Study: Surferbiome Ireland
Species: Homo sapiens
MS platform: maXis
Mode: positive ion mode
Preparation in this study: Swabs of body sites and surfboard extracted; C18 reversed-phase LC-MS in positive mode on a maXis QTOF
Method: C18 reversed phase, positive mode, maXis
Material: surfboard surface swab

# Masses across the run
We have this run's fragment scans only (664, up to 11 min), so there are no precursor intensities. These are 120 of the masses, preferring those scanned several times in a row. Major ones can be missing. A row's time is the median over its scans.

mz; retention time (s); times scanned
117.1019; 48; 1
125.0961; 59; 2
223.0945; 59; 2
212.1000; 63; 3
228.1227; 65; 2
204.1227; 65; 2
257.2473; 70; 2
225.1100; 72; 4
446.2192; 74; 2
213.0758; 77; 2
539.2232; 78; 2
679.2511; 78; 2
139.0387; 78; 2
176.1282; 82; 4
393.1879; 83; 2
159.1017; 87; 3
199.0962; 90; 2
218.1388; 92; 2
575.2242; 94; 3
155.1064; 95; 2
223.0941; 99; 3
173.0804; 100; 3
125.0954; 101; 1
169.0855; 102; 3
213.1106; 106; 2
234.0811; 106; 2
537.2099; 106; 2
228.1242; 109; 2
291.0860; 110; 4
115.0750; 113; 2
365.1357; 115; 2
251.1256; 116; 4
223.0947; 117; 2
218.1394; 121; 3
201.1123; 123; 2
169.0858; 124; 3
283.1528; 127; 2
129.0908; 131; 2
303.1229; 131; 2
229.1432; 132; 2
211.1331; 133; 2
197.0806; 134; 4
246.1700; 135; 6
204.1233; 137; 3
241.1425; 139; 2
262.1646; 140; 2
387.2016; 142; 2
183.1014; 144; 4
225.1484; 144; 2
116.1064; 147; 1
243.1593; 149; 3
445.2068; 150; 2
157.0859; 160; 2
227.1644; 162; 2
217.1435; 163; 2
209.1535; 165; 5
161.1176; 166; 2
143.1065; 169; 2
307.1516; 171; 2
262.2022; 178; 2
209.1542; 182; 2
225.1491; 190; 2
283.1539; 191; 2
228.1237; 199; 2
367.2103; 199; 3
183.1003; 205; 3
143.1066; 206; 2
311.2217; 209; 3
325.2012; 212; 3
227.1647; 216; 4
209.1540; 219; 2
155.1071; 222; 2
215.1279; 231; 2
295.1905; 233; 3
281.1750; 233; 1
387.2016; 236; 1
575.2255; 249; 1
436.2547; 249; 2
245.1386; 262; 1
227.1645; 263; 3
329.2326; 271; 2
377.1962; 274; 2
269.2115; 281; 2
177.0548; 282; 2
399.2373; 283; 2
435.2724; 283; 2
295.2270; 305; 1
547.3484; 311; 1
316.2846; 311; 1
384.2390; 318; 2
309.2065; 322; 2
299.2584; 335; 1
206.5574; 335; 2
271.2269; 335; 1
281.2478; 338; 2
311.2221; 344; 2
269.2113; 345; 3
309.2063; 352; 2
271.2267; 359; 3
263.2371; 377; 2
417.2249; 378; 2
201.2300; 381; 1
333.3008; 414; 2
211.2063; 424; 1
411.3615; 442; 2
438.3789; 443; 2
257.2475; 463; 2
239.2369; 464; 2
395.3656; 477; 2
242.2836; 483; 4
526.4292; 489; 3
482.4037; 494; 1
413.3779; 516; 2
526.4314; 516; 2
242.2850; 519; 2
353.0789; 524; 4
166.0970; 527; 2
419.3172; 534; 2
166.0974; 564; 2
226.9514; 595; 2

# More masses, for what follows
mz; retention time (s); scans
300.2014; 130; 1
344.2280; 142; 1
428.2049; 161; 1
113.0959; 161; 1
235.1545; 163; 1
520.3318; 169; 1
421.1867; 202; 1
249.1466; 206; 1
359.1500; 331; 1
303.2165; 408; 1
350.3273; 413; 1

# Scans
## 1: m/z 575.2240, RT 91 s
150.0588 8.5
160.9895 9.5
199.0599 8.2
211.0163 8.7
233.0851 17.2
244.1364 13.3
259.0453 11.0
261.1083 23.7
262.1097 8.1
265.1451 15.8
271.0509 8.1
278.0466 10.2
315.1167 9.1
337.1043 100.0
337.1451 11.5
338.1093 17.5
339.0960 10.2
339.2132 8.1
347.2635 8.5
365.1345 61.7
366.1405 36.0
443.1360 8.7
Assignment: C31H36NaO9+; most likely C31H36O9 as [M+Na]+. No structure assigned. A better scan would help confirm this.
Peak formulas, by exact mass: 199.0599 = C9H11O5+; 259.0453 = C10H11O8+; 261.1083 = C13H18NaO4+; 265.1451 = C15H21O4+; 315.1167 = C25H15+; 337.1043 = C18H18NaO5+; 365.1345 = C20H22NaO5+; 443.1360 = C23H23O9+ loss of C8H13Na

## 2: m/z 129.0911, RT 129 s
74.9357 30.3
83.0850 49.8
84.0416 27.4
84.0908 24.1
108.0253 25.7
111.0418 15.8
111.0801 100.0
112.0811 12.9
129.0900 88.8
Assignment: C7H13O2+; most likely C7H12O2 as [M+H]+. No structure assigned. A better scan would help confirm this.
Peak formulas, by exact mass: 83.0850 = C6H11+ loss of CH2O2; 111.0801 = C7H11O+ loss of H2O; 129.0900 = C7H13O2+ (precursor)
Candidates for C7H12O2 [M+H]+, with the chance of each: 8% 5-propyloxolan-2-one, CCCC1CCC(=O)O1; 3% CC1CCC(=O)OC1C; 89% something else

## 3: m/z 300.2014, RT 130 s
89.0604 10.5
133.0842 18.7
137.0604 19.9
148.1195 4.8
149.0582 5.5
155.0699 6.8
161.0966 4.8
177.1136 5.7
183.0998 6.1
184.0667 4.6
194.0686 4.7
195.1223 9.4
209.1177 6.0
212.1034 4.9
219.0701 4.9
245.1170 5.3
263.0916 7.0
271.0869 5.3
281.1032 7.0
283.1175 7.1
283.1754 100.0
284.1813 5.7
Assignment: [M+NH4]+ of C12H26O7, probably Hexaethylene glycol, OCCOCCOCCOCCOCCOCCO. A better scan would help confirm this.
Peak formulas, by exact mass: 89.0604 = C4H9O2+; 137.0604 = C8H9O2+; 155.0699 = C8H11O3+; 161.0966 = C11H13O+; 195.1223 = C8H19O5+ loss of C4H11NO2; 283.1754 = C12H27O7+ loss of NH3
Candidates for C12H26O7 [M+NH4]+, with the chance of each: 75% Hexaethylene glycol, OCCOCCOCCOCCOCCOCCO; 25% something else

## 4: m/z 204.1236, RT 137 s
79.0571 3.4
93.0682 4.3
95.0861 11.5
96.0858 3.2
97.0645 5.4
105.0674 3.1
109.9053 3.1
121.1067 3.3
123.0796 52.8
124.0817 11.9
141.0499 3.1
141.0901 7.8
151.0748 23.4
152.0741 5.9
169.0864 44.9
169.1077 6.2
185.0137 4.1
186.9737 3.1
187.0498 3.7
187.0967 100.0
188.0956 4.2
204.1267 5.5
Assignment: C9H18NO4+; most likely C9H14O4 as [M+NH4]+. No structure assigned.
Peak formulas, by exact mass: 95.0861 = C7H11+ loss of C2H7NO4; 97.0645 = C6H9O+ loss of C3H9NO3; 123.0796 = C8H11O+; 141.0901 = C8H13O2+ loss of CH5NO2; 151.0748 = C9H11O2+ loss of 2 H2O + NH3; 169.0864 = C9H13O3+ loss of H2O + NH3; 187.0967 = C9H15O4+ loss of NH3

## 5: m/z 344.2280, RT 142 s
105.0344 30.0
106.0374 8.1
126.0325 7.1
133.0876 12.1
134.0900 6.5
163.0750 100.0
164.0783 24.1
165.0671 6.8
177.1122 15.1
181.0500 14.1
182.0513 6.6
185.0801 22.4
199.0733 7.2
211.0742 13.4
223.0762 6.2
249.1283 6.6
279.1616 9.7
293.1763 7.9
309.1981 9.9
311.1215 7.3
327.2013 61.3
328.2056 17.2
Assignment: [M+NH4]+ of C14H30O8, probably heptaethylene glycol, OCCOCCOCCOCCOCCOCCOCCO. A better scan would help confirm this.
Peak formulas, by exact mass: 105.0344 = C7H5O+; 163.0750 = C10H11O2+; 177.1122 = C8H17O4+; 185.0801 = C9H13O4+; 327.2013 = C14H31O8+ loss of NH3
Candidates for C14H30O8 [M+NH4]+, with the chance of each: 86% heptaethylene glycol, OCCOCCOCCOCCOCCOCCOCCO; 14% something else

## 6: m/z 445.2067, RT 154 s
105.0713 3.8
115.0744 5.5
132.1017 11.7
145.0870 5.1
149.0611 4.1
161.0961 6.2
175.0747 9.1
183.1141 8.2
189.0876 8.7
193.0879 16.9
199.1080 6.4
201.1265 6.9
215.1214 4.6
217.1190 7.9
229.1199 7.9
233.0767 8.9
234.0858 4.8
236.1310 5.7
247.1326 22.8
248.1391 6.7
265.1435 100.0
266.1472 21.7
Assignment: [M+H]+ of C21H32O10; probably dihydrophaseic acid 4-O-glucoside, CC(C=CC1(O)C2(C)COC1(C)CC(OC1OC(CO)C(O)C(O)C1O)C2)=CC(=O)O or a near isomer. A better scan would help confirm this.
Peak formulas, by exact mass: 115.0744 = C6H11O2+; 161.0961 = C11H13O+; 175.0747 = C11H11O2+; 201.1265 = C14H17O+; 247.1326 = C15H19O3+ loss of C6H14O7; 265.1435 = C15H21O4+ loss of C6H12O6

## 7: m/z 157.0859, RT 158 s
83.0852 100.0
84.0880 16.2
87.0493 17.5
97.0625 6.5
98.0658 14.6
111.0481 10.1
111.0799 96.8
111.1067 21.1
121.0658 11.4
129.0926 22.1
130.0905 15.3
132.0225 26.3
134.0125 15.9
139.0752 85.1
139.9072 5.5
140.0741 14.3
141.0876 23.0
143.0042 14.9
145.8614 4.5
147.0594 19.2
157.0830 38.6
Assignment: C8H13O3+; most likely C8H12O3 as [M+H]+. No structure assigned.
Peak formulas, by exact mass: 83.0852 = C6H11+ loss of C2H2O3; 111.0799 = C7H11O+ loss of CH2O2; 121.0658 = C8H9O+ loss of 2 H2O; 139.0752 = C8H11O2+ loss of H2O

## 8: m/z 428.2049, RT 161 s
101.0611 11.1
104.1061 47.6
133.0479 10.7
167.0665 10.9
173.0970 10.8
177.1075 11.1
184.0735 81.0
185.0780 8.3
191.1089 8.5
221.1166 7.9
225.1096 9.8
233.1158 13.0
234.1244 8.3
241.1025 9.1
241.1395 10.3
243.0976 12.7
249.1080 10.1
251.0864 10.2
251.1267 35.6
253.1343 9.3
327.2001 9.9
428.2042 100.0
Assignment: Probably LPC 9:1;O2, C17H34NO9P, as [M+H]+. A better scan would help confirm this.
Peak formulas, by exact mass: 104.1061 = C5H14NO+; 173.0970 = C12H13O+; 184.0735 = C5H15NO4P+; 221.1166 = C13H17O3+; 233.1158 = C14H17O3+; 234.1244 = C10H21NO3P+ loss of C7H14O6; 251.1267 = C14H19O4+; 428.2042 = C17H35NO9P+ (precursor)

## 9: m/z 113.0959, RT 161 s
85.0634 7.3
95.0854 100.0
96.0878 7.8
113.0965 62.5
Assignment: Tentatively 2-methylcyclohexanone, CC1CCCCC1=O (C7H12O, [M+H]+). Likely class: Organooxygen compounds.
Peak formulas, by exact mass: 95.0854 = C7H11+ loss of H2O; 113.0965 = C7H13O+ (precursor)
Candidates for C7H12O [M+H]+, with the chance of each: 54% 2-methylcyclohexanone, CC1CCCCC1=O; 5% 4-Heptenal, CCC=CCCC=O; 5% 5-Methyl-5-hexen-2-one, C=C(C)CCC(C)=O; 5% 5-Hepten-2-one, CC=CCCC(C)=O; 4% 4-methylcyclohexanone, CC1CCC(=O)CC1; 27% something else

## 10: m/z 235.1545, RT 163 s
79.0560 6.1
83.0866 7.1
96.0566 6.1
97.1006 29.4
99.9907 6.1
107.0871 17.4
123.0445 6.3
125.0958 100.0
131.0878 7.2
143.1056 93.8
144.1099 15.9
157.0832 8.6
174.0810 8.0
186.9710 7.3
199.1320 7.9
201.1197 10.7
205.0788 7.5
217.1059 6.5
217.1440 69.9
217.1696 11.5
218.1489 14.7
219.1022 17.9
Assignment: A weak lead: MG 8:0;O, C11H22O5, [M+H]+.
Peak formulas, by exact mass: 83.0866 = C6H11+ loss of C5H12O5; 97.1006 = C7H13+ loss of C4H10O5; 123.0445 = C7H7O2+; 125.0958 = C8H13O+; 143.1056 = C8H15O2+ loss of C3H8O3; 199.1320 = C11H19O3+ loss of 2 H2O; 217.1440 = C11H21O4+ loss of H2O

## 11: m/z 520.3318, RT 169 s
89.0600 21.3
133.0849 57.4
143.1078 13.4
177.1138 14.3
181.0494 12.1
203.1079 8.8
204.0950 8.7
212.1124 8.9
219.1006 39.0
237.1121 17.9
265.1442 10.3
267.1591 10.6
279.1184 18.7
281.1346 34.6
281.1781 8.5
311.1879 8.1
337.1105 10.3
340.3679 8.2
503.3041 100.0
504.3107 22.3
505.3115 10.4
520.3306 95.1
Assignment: [M+NH4]+ of C22H46O12, probably undecaethylene glycol, OCCOCCOCCOCCOCCOCCOCCOCCOCCOCCOCCO.
Peak formulas, by exact mass: 89.0600 = C4H9O2+; 133.0849 = C6H13O3+; 177.1138 = C11H15NO+•; 181.0494 = C9H9O4+; 203.1079 = C13H15O2+; 212.1124 = C7H18NO6+; 219.1006 = C13H15O3+; 237.1121 = C13H17O4+; 265.1442 = C15H21O4+; 267.1591 = C15H23O4+; 503.3041 = C22H47O12+ loss of NH3; 520.3306 = C22H50NO12+ (precursor)
Candidates for C22H46O12 [M+NH4]+, with the chance of each: 83% undecaethylene glycol, OCCOCCOCCOCCOCCOCCOCCOCCOCCOCCOCCO; 17% something else

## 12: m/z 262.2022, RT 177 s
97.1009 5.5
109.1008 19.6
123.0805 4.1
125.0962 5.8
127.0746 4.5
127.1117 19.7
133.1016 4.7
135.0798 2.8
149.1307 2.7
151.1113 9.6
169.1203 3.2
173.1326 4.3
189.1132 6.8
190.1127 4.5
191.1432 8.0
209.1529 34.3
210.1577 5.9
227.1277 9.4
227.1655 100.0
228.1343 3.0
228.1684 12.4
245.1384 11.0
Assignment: C13H28NO4+; most likely C13H24O4 as [M+NH4]+. No structure assigned.
Peak formulas, by exact mass: 97.1009 = C7H13+ loss of C6H15NO4; 109.1008 = C8H13+; 123.0805 = C8H11O+; 125.0962 = C8H13O+; 127.0746 = C7H11O2+; 127.1117 = C8H15O+ loss of C5H13NO3; 133.1016 = C10H13+; 151.1113 = C10H15O+; 173.1326 = C13H17+; 189.1132 = C9H17O4+ loss of C4H11N; 191.1432 = C13H19O+; 209.1529 = C13H21O2+ loss of 2 H2O + NH3; 227.1655 = C13H23O3+ loss of H2O + NH3
Candidates for C13H24O4 [M+NH4]+, with the chance of each: 11% CC(=O)CCC(O)C1(C)CCC(C(C)(C)O)O1; 89% something else

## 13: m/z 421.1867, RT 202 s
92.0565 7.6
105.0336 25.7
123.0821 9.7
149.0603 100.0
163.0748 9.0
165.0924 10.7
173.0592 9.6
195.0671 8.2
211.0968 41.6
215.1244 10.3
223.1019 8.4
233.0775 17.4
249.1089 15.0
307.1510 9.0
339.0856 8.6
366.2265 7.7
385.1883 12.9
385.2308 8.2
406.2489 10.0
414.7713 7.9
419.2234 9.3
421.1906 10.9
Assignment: Tentatively 2-(2-Hydroxyethoxy)ethyl benzoate, O=C(OCCOCCO)c1ccccc1 (C11H14O4, [2M+H]+). Another ion of the same compound would help confirm this.
Peak formulas, by exact mass: 105.0336 = C7H5O+; 149.0603 = C9H9O2+; 163.0748 = C10H11O2+; 173.0592 = C11H9O2+; 211.0968 = C11H15O4+; 421.1906 = C22H29O8+ (precursor)

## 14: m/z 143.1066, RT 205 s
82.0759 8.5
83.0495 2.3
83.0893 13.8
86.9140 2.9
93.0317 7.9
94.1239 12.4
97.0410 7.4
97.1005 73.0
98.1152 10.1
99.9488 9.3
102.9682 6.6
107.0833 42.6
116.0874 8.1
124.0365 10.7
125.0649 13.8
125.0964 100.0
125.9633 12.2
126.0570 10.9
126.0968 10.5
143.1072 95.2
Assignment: C8H15O2+; most likely C8H14O2 as [M+H]+. No structure assigned. A better scan would help confirm this.
Peak formulas, by exact mass: 97.1005 = C7H13+ loss of CH2O2; 125.0964 = C8H13O+ loss of H2O; 143.1072 = C8H15O2+ (precursor)
Candidates for C8H14O2 [M+H]+, with the chance of each: 9% gamma-Octanolactone, CCCCC1CCC(=O)O1; 4% 3,6-Octanedione, CCC(=O)CCC(=O)CC; 3% 6-methylheptane-2,5-dione, CC(=O)CCC(=O)C(C)C; 3% 3-methylheptane-2,6-dione, CC(=O)CCC(C)C(C)=O; 3% 2,5-Octanedione, CCCC(=O)CCC(C)=O; 78% something else

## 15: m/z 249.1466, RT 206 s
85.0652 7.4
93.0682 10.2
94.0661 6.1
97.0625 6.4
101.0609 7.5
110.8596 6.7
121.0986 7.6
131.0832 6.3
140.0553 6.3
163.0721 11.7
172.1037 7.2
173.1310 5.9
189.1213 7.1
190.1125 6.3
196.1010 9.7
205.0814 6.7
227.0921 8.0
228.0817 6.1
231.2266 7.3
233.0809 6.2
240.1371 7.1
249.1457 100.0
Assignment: Tentatively Methyl dihydrojasmonate, CCCCCC1C(=O)CCC1CC(=O)OC (C13H22O3, [M+Na]+).

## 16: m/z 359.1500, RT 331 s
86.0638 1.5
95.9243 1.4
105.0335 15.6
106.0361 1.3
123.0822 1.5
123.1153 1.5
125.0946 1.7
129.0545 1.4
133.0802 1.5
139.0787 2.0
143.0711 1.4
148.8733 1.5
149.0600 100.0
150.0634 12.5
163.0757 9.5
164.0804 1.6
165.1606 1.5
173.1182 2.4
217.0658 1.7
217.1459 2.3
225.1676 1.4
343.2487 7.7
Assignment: Tentatively Triethylene glycol dibenzoate, O=C(OCCOCCOCCOC(=O)c1ccccc1)c1ccccc1 (C20H22O6, [M+H]+). A better scan would help confirm this.
Peak formulas, by exact mass: 105.0335 = C7H5O+; 149.0600 = C9H9O2+; 163.0757 = C10H11O2+ loss of C10H12O4
Candidates for C20H22O6 [M+H]+, with the chance of each: 59% Triethylene glycol dibenzoate, O=C(OCCOCCOCCOC(=O)c1ccccc1)c1ccccc1; 41% something else

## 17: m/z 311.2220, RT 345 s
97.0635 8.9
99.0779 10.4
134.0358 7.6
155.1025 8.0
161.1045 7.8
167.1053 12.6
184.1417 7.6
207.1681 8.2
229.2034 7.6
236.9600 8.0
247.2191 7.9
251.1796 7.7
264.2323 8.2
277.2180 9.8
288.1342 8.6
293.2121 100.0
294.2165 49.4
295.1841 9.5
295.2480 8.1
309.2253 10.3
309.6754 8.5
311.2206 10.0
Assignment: C18H31O4+; most likely C18H30O4 as [M+H]+. No structure assigned.
Peak formulas, by exact mass: 293.2121 = C18H29O3+ loss of H2O; 311.2206 = C18H31O4+ (precursor)
Candidates for C18H30O4 [M+H]+, with the chance of each: 10% Plymuthipyranone B, CCCCCCCCCC1CC(=O)C(=C(O)CCC)C(=O)O1; 3% 3-(1-hydroxydecylidene)-6-propyloxane-2,4-dione, CCCCCCCCCC(O)=C1C(=O)CC(CCC)OC1=O; 87% something else

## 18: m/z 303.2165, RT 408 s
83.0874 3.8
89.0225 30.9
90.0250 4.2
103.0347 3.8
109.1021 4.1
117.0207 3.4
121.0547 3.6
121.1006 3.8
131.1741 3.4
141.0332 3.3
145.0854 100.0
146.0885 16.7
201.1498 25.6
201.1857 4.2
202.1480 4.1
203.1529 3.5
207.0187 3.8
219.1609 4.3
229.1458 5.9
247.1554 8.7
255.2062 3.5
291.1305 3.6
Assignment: Tentatively dibutyl 2-butoxybutanedioate, CCCCOC(=O)CC(OCCCC)C(=O)OCCCC (C16H30O5, [M+H]+).
Peak formulas, by exact mass: 89.0225 = C3H5O3+; 109.1021 = C8H13+ loss of C8H18O5; 145.0854 = C7H13O3+ loss of C9H18O2; 201.1498 = C11H21O3+ loss of C5H10O2; 201.1857 = C12H25O2+ loss of C4H6O3; 247.1554 = C12H23O5+ loss of C4H8
Candidates for C16H30O5 [M+H]+, with the chance of each: 68% dibutyl 2-butoxybutanedioate, CCCCOC(=O)CC(OCCCC)C(=O)OCCCC; 3% bis(2-methylpropyl) 2-(2-methylpropoxy)butanedioate, CC(C)COC(=O)CC(OCC(C)C)C(=O)OCC(C)C; 29% something else

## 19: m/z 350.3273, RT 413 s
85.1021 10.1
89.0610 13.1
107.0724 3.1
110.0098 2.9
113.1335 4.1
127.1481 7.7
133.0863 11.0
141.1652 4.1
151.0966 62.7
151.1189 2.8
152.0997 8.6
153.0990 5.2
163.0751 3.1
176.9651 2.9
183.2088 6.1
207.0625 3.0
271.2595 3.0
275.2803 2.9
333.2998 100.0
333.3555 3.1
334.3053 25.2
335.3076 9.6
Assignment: [M+NH4]+ of C19H40O4; a weak lead is 2-[2-(2-tridecoxyethoxy)ethoxy]ethanol, CCCCCCCCCCCCCOCCOCCOCCO or something close to it. A better scan would help confirm this.
Peak formulas, by exact mass: 85.1021 = C6H13+; 127.1481 = C9H19+; 151.0966 = C6H15O4+ loss of C13H29N; 333.2998 = C19H41O4+ loss of NH3

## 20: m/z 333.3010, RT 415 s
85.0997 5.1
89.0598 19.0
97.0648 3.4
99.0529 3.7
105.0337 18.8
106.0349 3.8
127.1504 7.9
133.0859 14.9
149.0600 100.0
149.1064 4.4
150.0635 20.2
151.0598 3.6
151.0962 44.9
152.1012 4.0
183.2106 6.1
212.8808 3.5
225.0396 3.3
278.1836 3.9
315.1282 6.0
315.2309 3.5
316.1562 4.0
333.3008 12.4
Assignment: Appears at about the same time as scan 19, and the two masses fit one molecule, C19H40O4, as [M+NH4]+ there and [M+H]+ here. That would make the ion C19H41O4+.

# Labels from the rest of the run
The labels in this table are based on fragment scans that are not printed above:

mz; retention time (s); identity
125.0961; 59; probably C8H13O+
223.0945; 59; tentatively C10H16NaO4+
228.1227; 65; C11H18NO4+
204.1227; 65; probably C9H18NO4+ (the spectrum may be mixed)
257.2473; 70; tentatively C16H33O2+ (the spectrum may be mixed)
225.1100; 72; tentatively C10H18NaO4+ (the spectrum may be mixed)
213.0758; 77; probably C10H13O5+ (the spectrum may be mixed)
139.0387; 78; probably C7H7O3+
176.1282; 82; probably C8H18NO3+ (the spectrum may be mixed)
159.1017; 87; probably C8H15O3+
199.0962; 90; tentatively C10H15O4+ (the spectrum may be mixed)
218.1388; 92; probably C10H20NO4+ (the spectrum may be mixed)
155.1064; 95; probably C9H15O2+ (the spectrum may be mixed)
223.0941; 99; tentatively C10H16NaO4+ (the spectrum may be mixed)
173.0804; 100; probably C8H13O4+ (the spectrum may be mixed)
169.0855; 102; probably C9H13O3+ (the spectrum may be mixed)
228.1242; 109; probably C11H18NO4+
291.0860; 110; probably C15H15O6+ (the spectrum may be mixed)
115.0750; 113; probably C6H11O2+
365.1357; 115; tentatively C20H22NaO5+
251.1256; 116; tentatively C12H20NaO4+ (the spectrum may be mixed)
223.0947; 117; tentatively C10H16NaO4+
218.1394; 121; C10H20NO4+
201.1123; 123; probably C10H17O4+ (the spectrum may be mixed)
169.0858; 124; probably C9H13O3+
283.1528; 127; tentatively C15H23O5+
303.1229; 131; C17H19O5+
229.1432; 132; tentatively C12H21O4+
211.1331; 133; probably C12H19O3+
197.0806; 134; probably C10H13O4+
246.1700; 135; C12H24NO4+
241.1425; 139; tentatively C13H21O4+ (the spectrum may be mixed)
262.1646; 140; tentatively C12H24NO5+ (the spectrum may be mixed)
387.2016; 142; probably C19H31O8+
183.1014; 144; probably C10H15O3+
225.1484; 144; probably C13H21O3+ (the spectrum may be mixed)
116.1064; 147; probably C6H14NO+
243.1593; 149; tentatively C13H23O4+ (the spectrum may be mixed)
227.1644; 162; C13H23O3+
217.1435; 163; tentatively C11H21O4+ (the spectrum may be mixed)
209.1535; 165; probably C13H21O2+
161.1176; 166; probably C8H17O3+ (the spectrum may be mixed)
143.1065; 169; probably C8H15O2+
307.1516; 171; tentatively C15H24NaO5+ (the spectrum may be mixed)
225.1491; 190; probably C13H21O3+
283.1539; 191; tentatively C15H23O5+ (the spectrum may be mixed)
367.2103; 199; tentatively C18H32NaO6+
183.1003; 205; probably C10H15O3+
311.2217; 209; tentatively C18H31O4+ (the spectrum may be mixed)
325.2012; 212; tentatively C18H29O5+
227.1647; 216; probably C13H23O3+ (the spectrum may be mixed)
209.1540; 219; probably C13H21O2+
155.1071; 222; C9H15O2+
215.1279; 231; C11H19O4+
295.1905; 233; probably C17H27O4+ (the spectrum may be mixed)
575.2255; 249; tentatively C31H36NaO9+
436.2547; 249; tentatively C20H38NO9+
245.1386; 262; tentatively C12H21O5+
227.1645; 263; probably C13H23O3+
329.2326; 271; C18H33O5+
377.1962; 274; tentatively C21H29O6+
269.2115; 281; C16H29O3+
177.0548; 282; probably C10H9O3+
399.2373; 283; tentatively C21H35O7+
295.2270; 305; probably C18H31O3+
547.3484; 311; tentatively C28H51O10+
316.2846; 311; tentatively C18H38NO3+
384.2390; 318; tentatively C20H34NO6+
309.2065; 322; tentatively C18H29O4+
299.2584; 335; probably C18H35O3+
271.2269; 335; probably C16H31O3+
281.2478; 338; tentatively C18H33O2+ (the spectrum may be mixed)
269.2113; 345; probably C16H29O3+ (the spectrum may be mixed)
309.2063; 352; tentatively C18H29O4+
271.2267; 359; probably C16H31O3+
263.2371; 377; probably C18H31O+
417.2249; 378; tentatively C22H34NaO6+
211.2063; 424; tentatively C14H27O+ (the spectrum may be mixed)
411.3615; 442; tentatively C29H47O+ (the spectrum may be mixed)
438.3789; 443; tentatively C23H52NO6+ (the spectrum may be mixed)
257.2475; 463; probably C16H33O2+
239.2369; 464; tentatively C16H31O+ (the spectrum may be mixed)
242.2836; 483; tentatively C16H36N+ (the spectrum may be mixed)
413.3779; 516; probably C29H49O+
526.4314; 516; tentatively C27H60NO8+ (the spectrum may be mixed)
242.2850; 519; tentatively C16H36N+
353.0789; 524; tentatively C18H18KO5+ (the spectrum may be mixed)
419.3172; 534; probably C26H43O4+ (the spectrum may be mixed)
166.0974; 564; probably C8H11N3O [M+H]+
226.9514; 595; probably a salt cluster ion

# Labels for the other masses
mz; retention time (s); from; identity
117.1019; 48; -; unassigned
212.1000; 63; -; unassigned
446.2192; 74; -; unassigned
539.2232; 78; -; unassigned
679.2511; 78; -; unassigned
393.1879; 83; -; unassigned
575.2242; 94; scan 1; probably C31H36O9 [M+Na]+
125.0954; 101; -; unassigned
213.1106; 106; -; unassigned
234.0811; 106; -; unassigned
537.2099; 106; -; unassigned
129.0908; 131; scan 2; probably C7H12O2 [M+H]+
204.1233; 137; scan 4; probably C9H14O4 [M+NH4]+
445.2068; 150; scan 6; likely dihydrophaseic acid 4-O-glucoside or an isomer, C21H32O10 [M+H]+
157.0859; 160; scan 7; probably C8H12O3 [M+H]+
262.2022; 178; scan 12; probably C13H24O4 [M+NH4]+
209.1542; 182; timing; probably [M+H-2H2O]+ of the molecule that gives 262.2022 (C13H24O4)
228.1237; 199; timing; probably [M+NH4]+ of the molecule that gives 421.1867 (tentatively 2-(2-Hydroxyethoxy)ethyl benzoate), usually a lab contaminant
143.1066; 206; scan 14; probably C8H14O2 [M+H]+
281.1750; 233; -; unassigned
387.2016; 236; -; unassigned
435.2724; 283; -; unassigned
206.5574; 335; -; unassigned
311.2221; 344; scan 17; probably C18H30O4 [M+H]+
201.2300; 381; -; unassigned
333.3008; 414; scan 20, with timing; probably [M+H]+ of the molecule that gives 350.3273 (tentatively 2-[2-(2-tridecoxyethoxy)ethoxy]ethanol or an isomer), usually a lab contaminant
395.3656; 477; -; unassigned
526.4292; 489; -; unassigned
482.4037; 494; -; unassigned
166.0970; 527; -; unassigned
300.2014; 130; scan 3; likely Hexaethylene glycol, C12H26O7 [M+NH4]+, usually a lab contaminant
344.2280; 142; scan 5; likely heptaethylene glycol, C14H30O8 [M+NH4]+, usually a lab contaminant
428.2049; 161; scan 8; likely LPC 9:1;O2, C17H34NO9P [M+H]+
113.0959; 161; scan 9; tentatively 2-methylcyclohexanone, C7H12O [M+H]+
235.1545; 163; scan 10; tentatively MG 8:0;O, C11H22O5 [M+H]+
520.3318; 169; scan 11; likely undecaethylene glycol, C22H46O12 [M+NH4]+, usually a lab contaminant
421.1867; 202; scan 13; tentatively 2-(2-Hydroxyethoxy)ethyl benzoate, C11H14O4 [2M+H]+, usually a lab contaminant
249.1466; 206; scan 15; tentatively Methyl dihydrojasmonate, C13H22O3 [M+Na]+
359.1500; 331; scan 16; tentatively Triethylene glycol dibenzoate, C20H22O6 [M+H]+, usually a lab contaminant
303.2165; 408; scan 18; tentatively dibutyl 2-butoxybutanedioate, C16H30O5 [M+H]+, usually a lab contaminant
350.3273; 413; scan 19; tentatively 2-[2-(2-tridecoxyethoxy)ethoxy]ethanol or an isomer, C19H40O4 [M+NH4]+, usually a lab contaminant

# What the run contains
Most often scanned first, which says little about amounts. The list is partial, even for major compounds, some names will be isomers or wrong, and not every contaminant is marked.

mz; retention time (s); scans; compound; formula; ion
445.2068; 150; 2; likely dihydrophaseic acid 4-O-glucoside or an isomer; C21H32O10; [M+H]+
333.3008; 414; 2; tentatively 2-[2-(2-tridecoxyethoxy)ethoxy]ethanol or an isomer, usually a lab contaminant; C19H40O4; probably [M+H]+
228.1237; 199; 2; tentatively 2-(2-Hydroxyethoxy)ethyl benzoate, usually a lab contaminant; C11H14O4; probably [M+NH4]+
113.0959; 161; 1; tentatively 2-methylcyclohexanone; C7H12O; [M+H]+
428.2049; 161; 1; likely LPC 9:1;O2; C17H34NO9P; [M+H]+
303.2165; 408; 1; tentatively dibutyl 2-butoxybutanedioate, usually a lab contaminant; C16H30O5; [M+H]+
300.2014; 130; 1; likely Hexaethylene glycol, usually a lab contaminant; C12H26O7; [M+NH4]+
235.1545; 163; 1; tentatively MG 8:0;O; C11H22O5; [M+H]+
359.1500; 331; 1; tentatively Triethylene glycol dibenzoate, usually a lab contaminant; C20H22O6; [M+H]+
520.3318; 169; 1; likely undecaethylene glycol, usually a lab contaminant; C22H46O12; [M+NH4]+
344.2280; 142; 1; likely heptaethylene glycol, usually a lab contaminant; C14H30O8; [M+NH4]+
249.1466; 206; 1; tentatively Methyl dihydrojasmonate; C13H22O3; [M+Na]+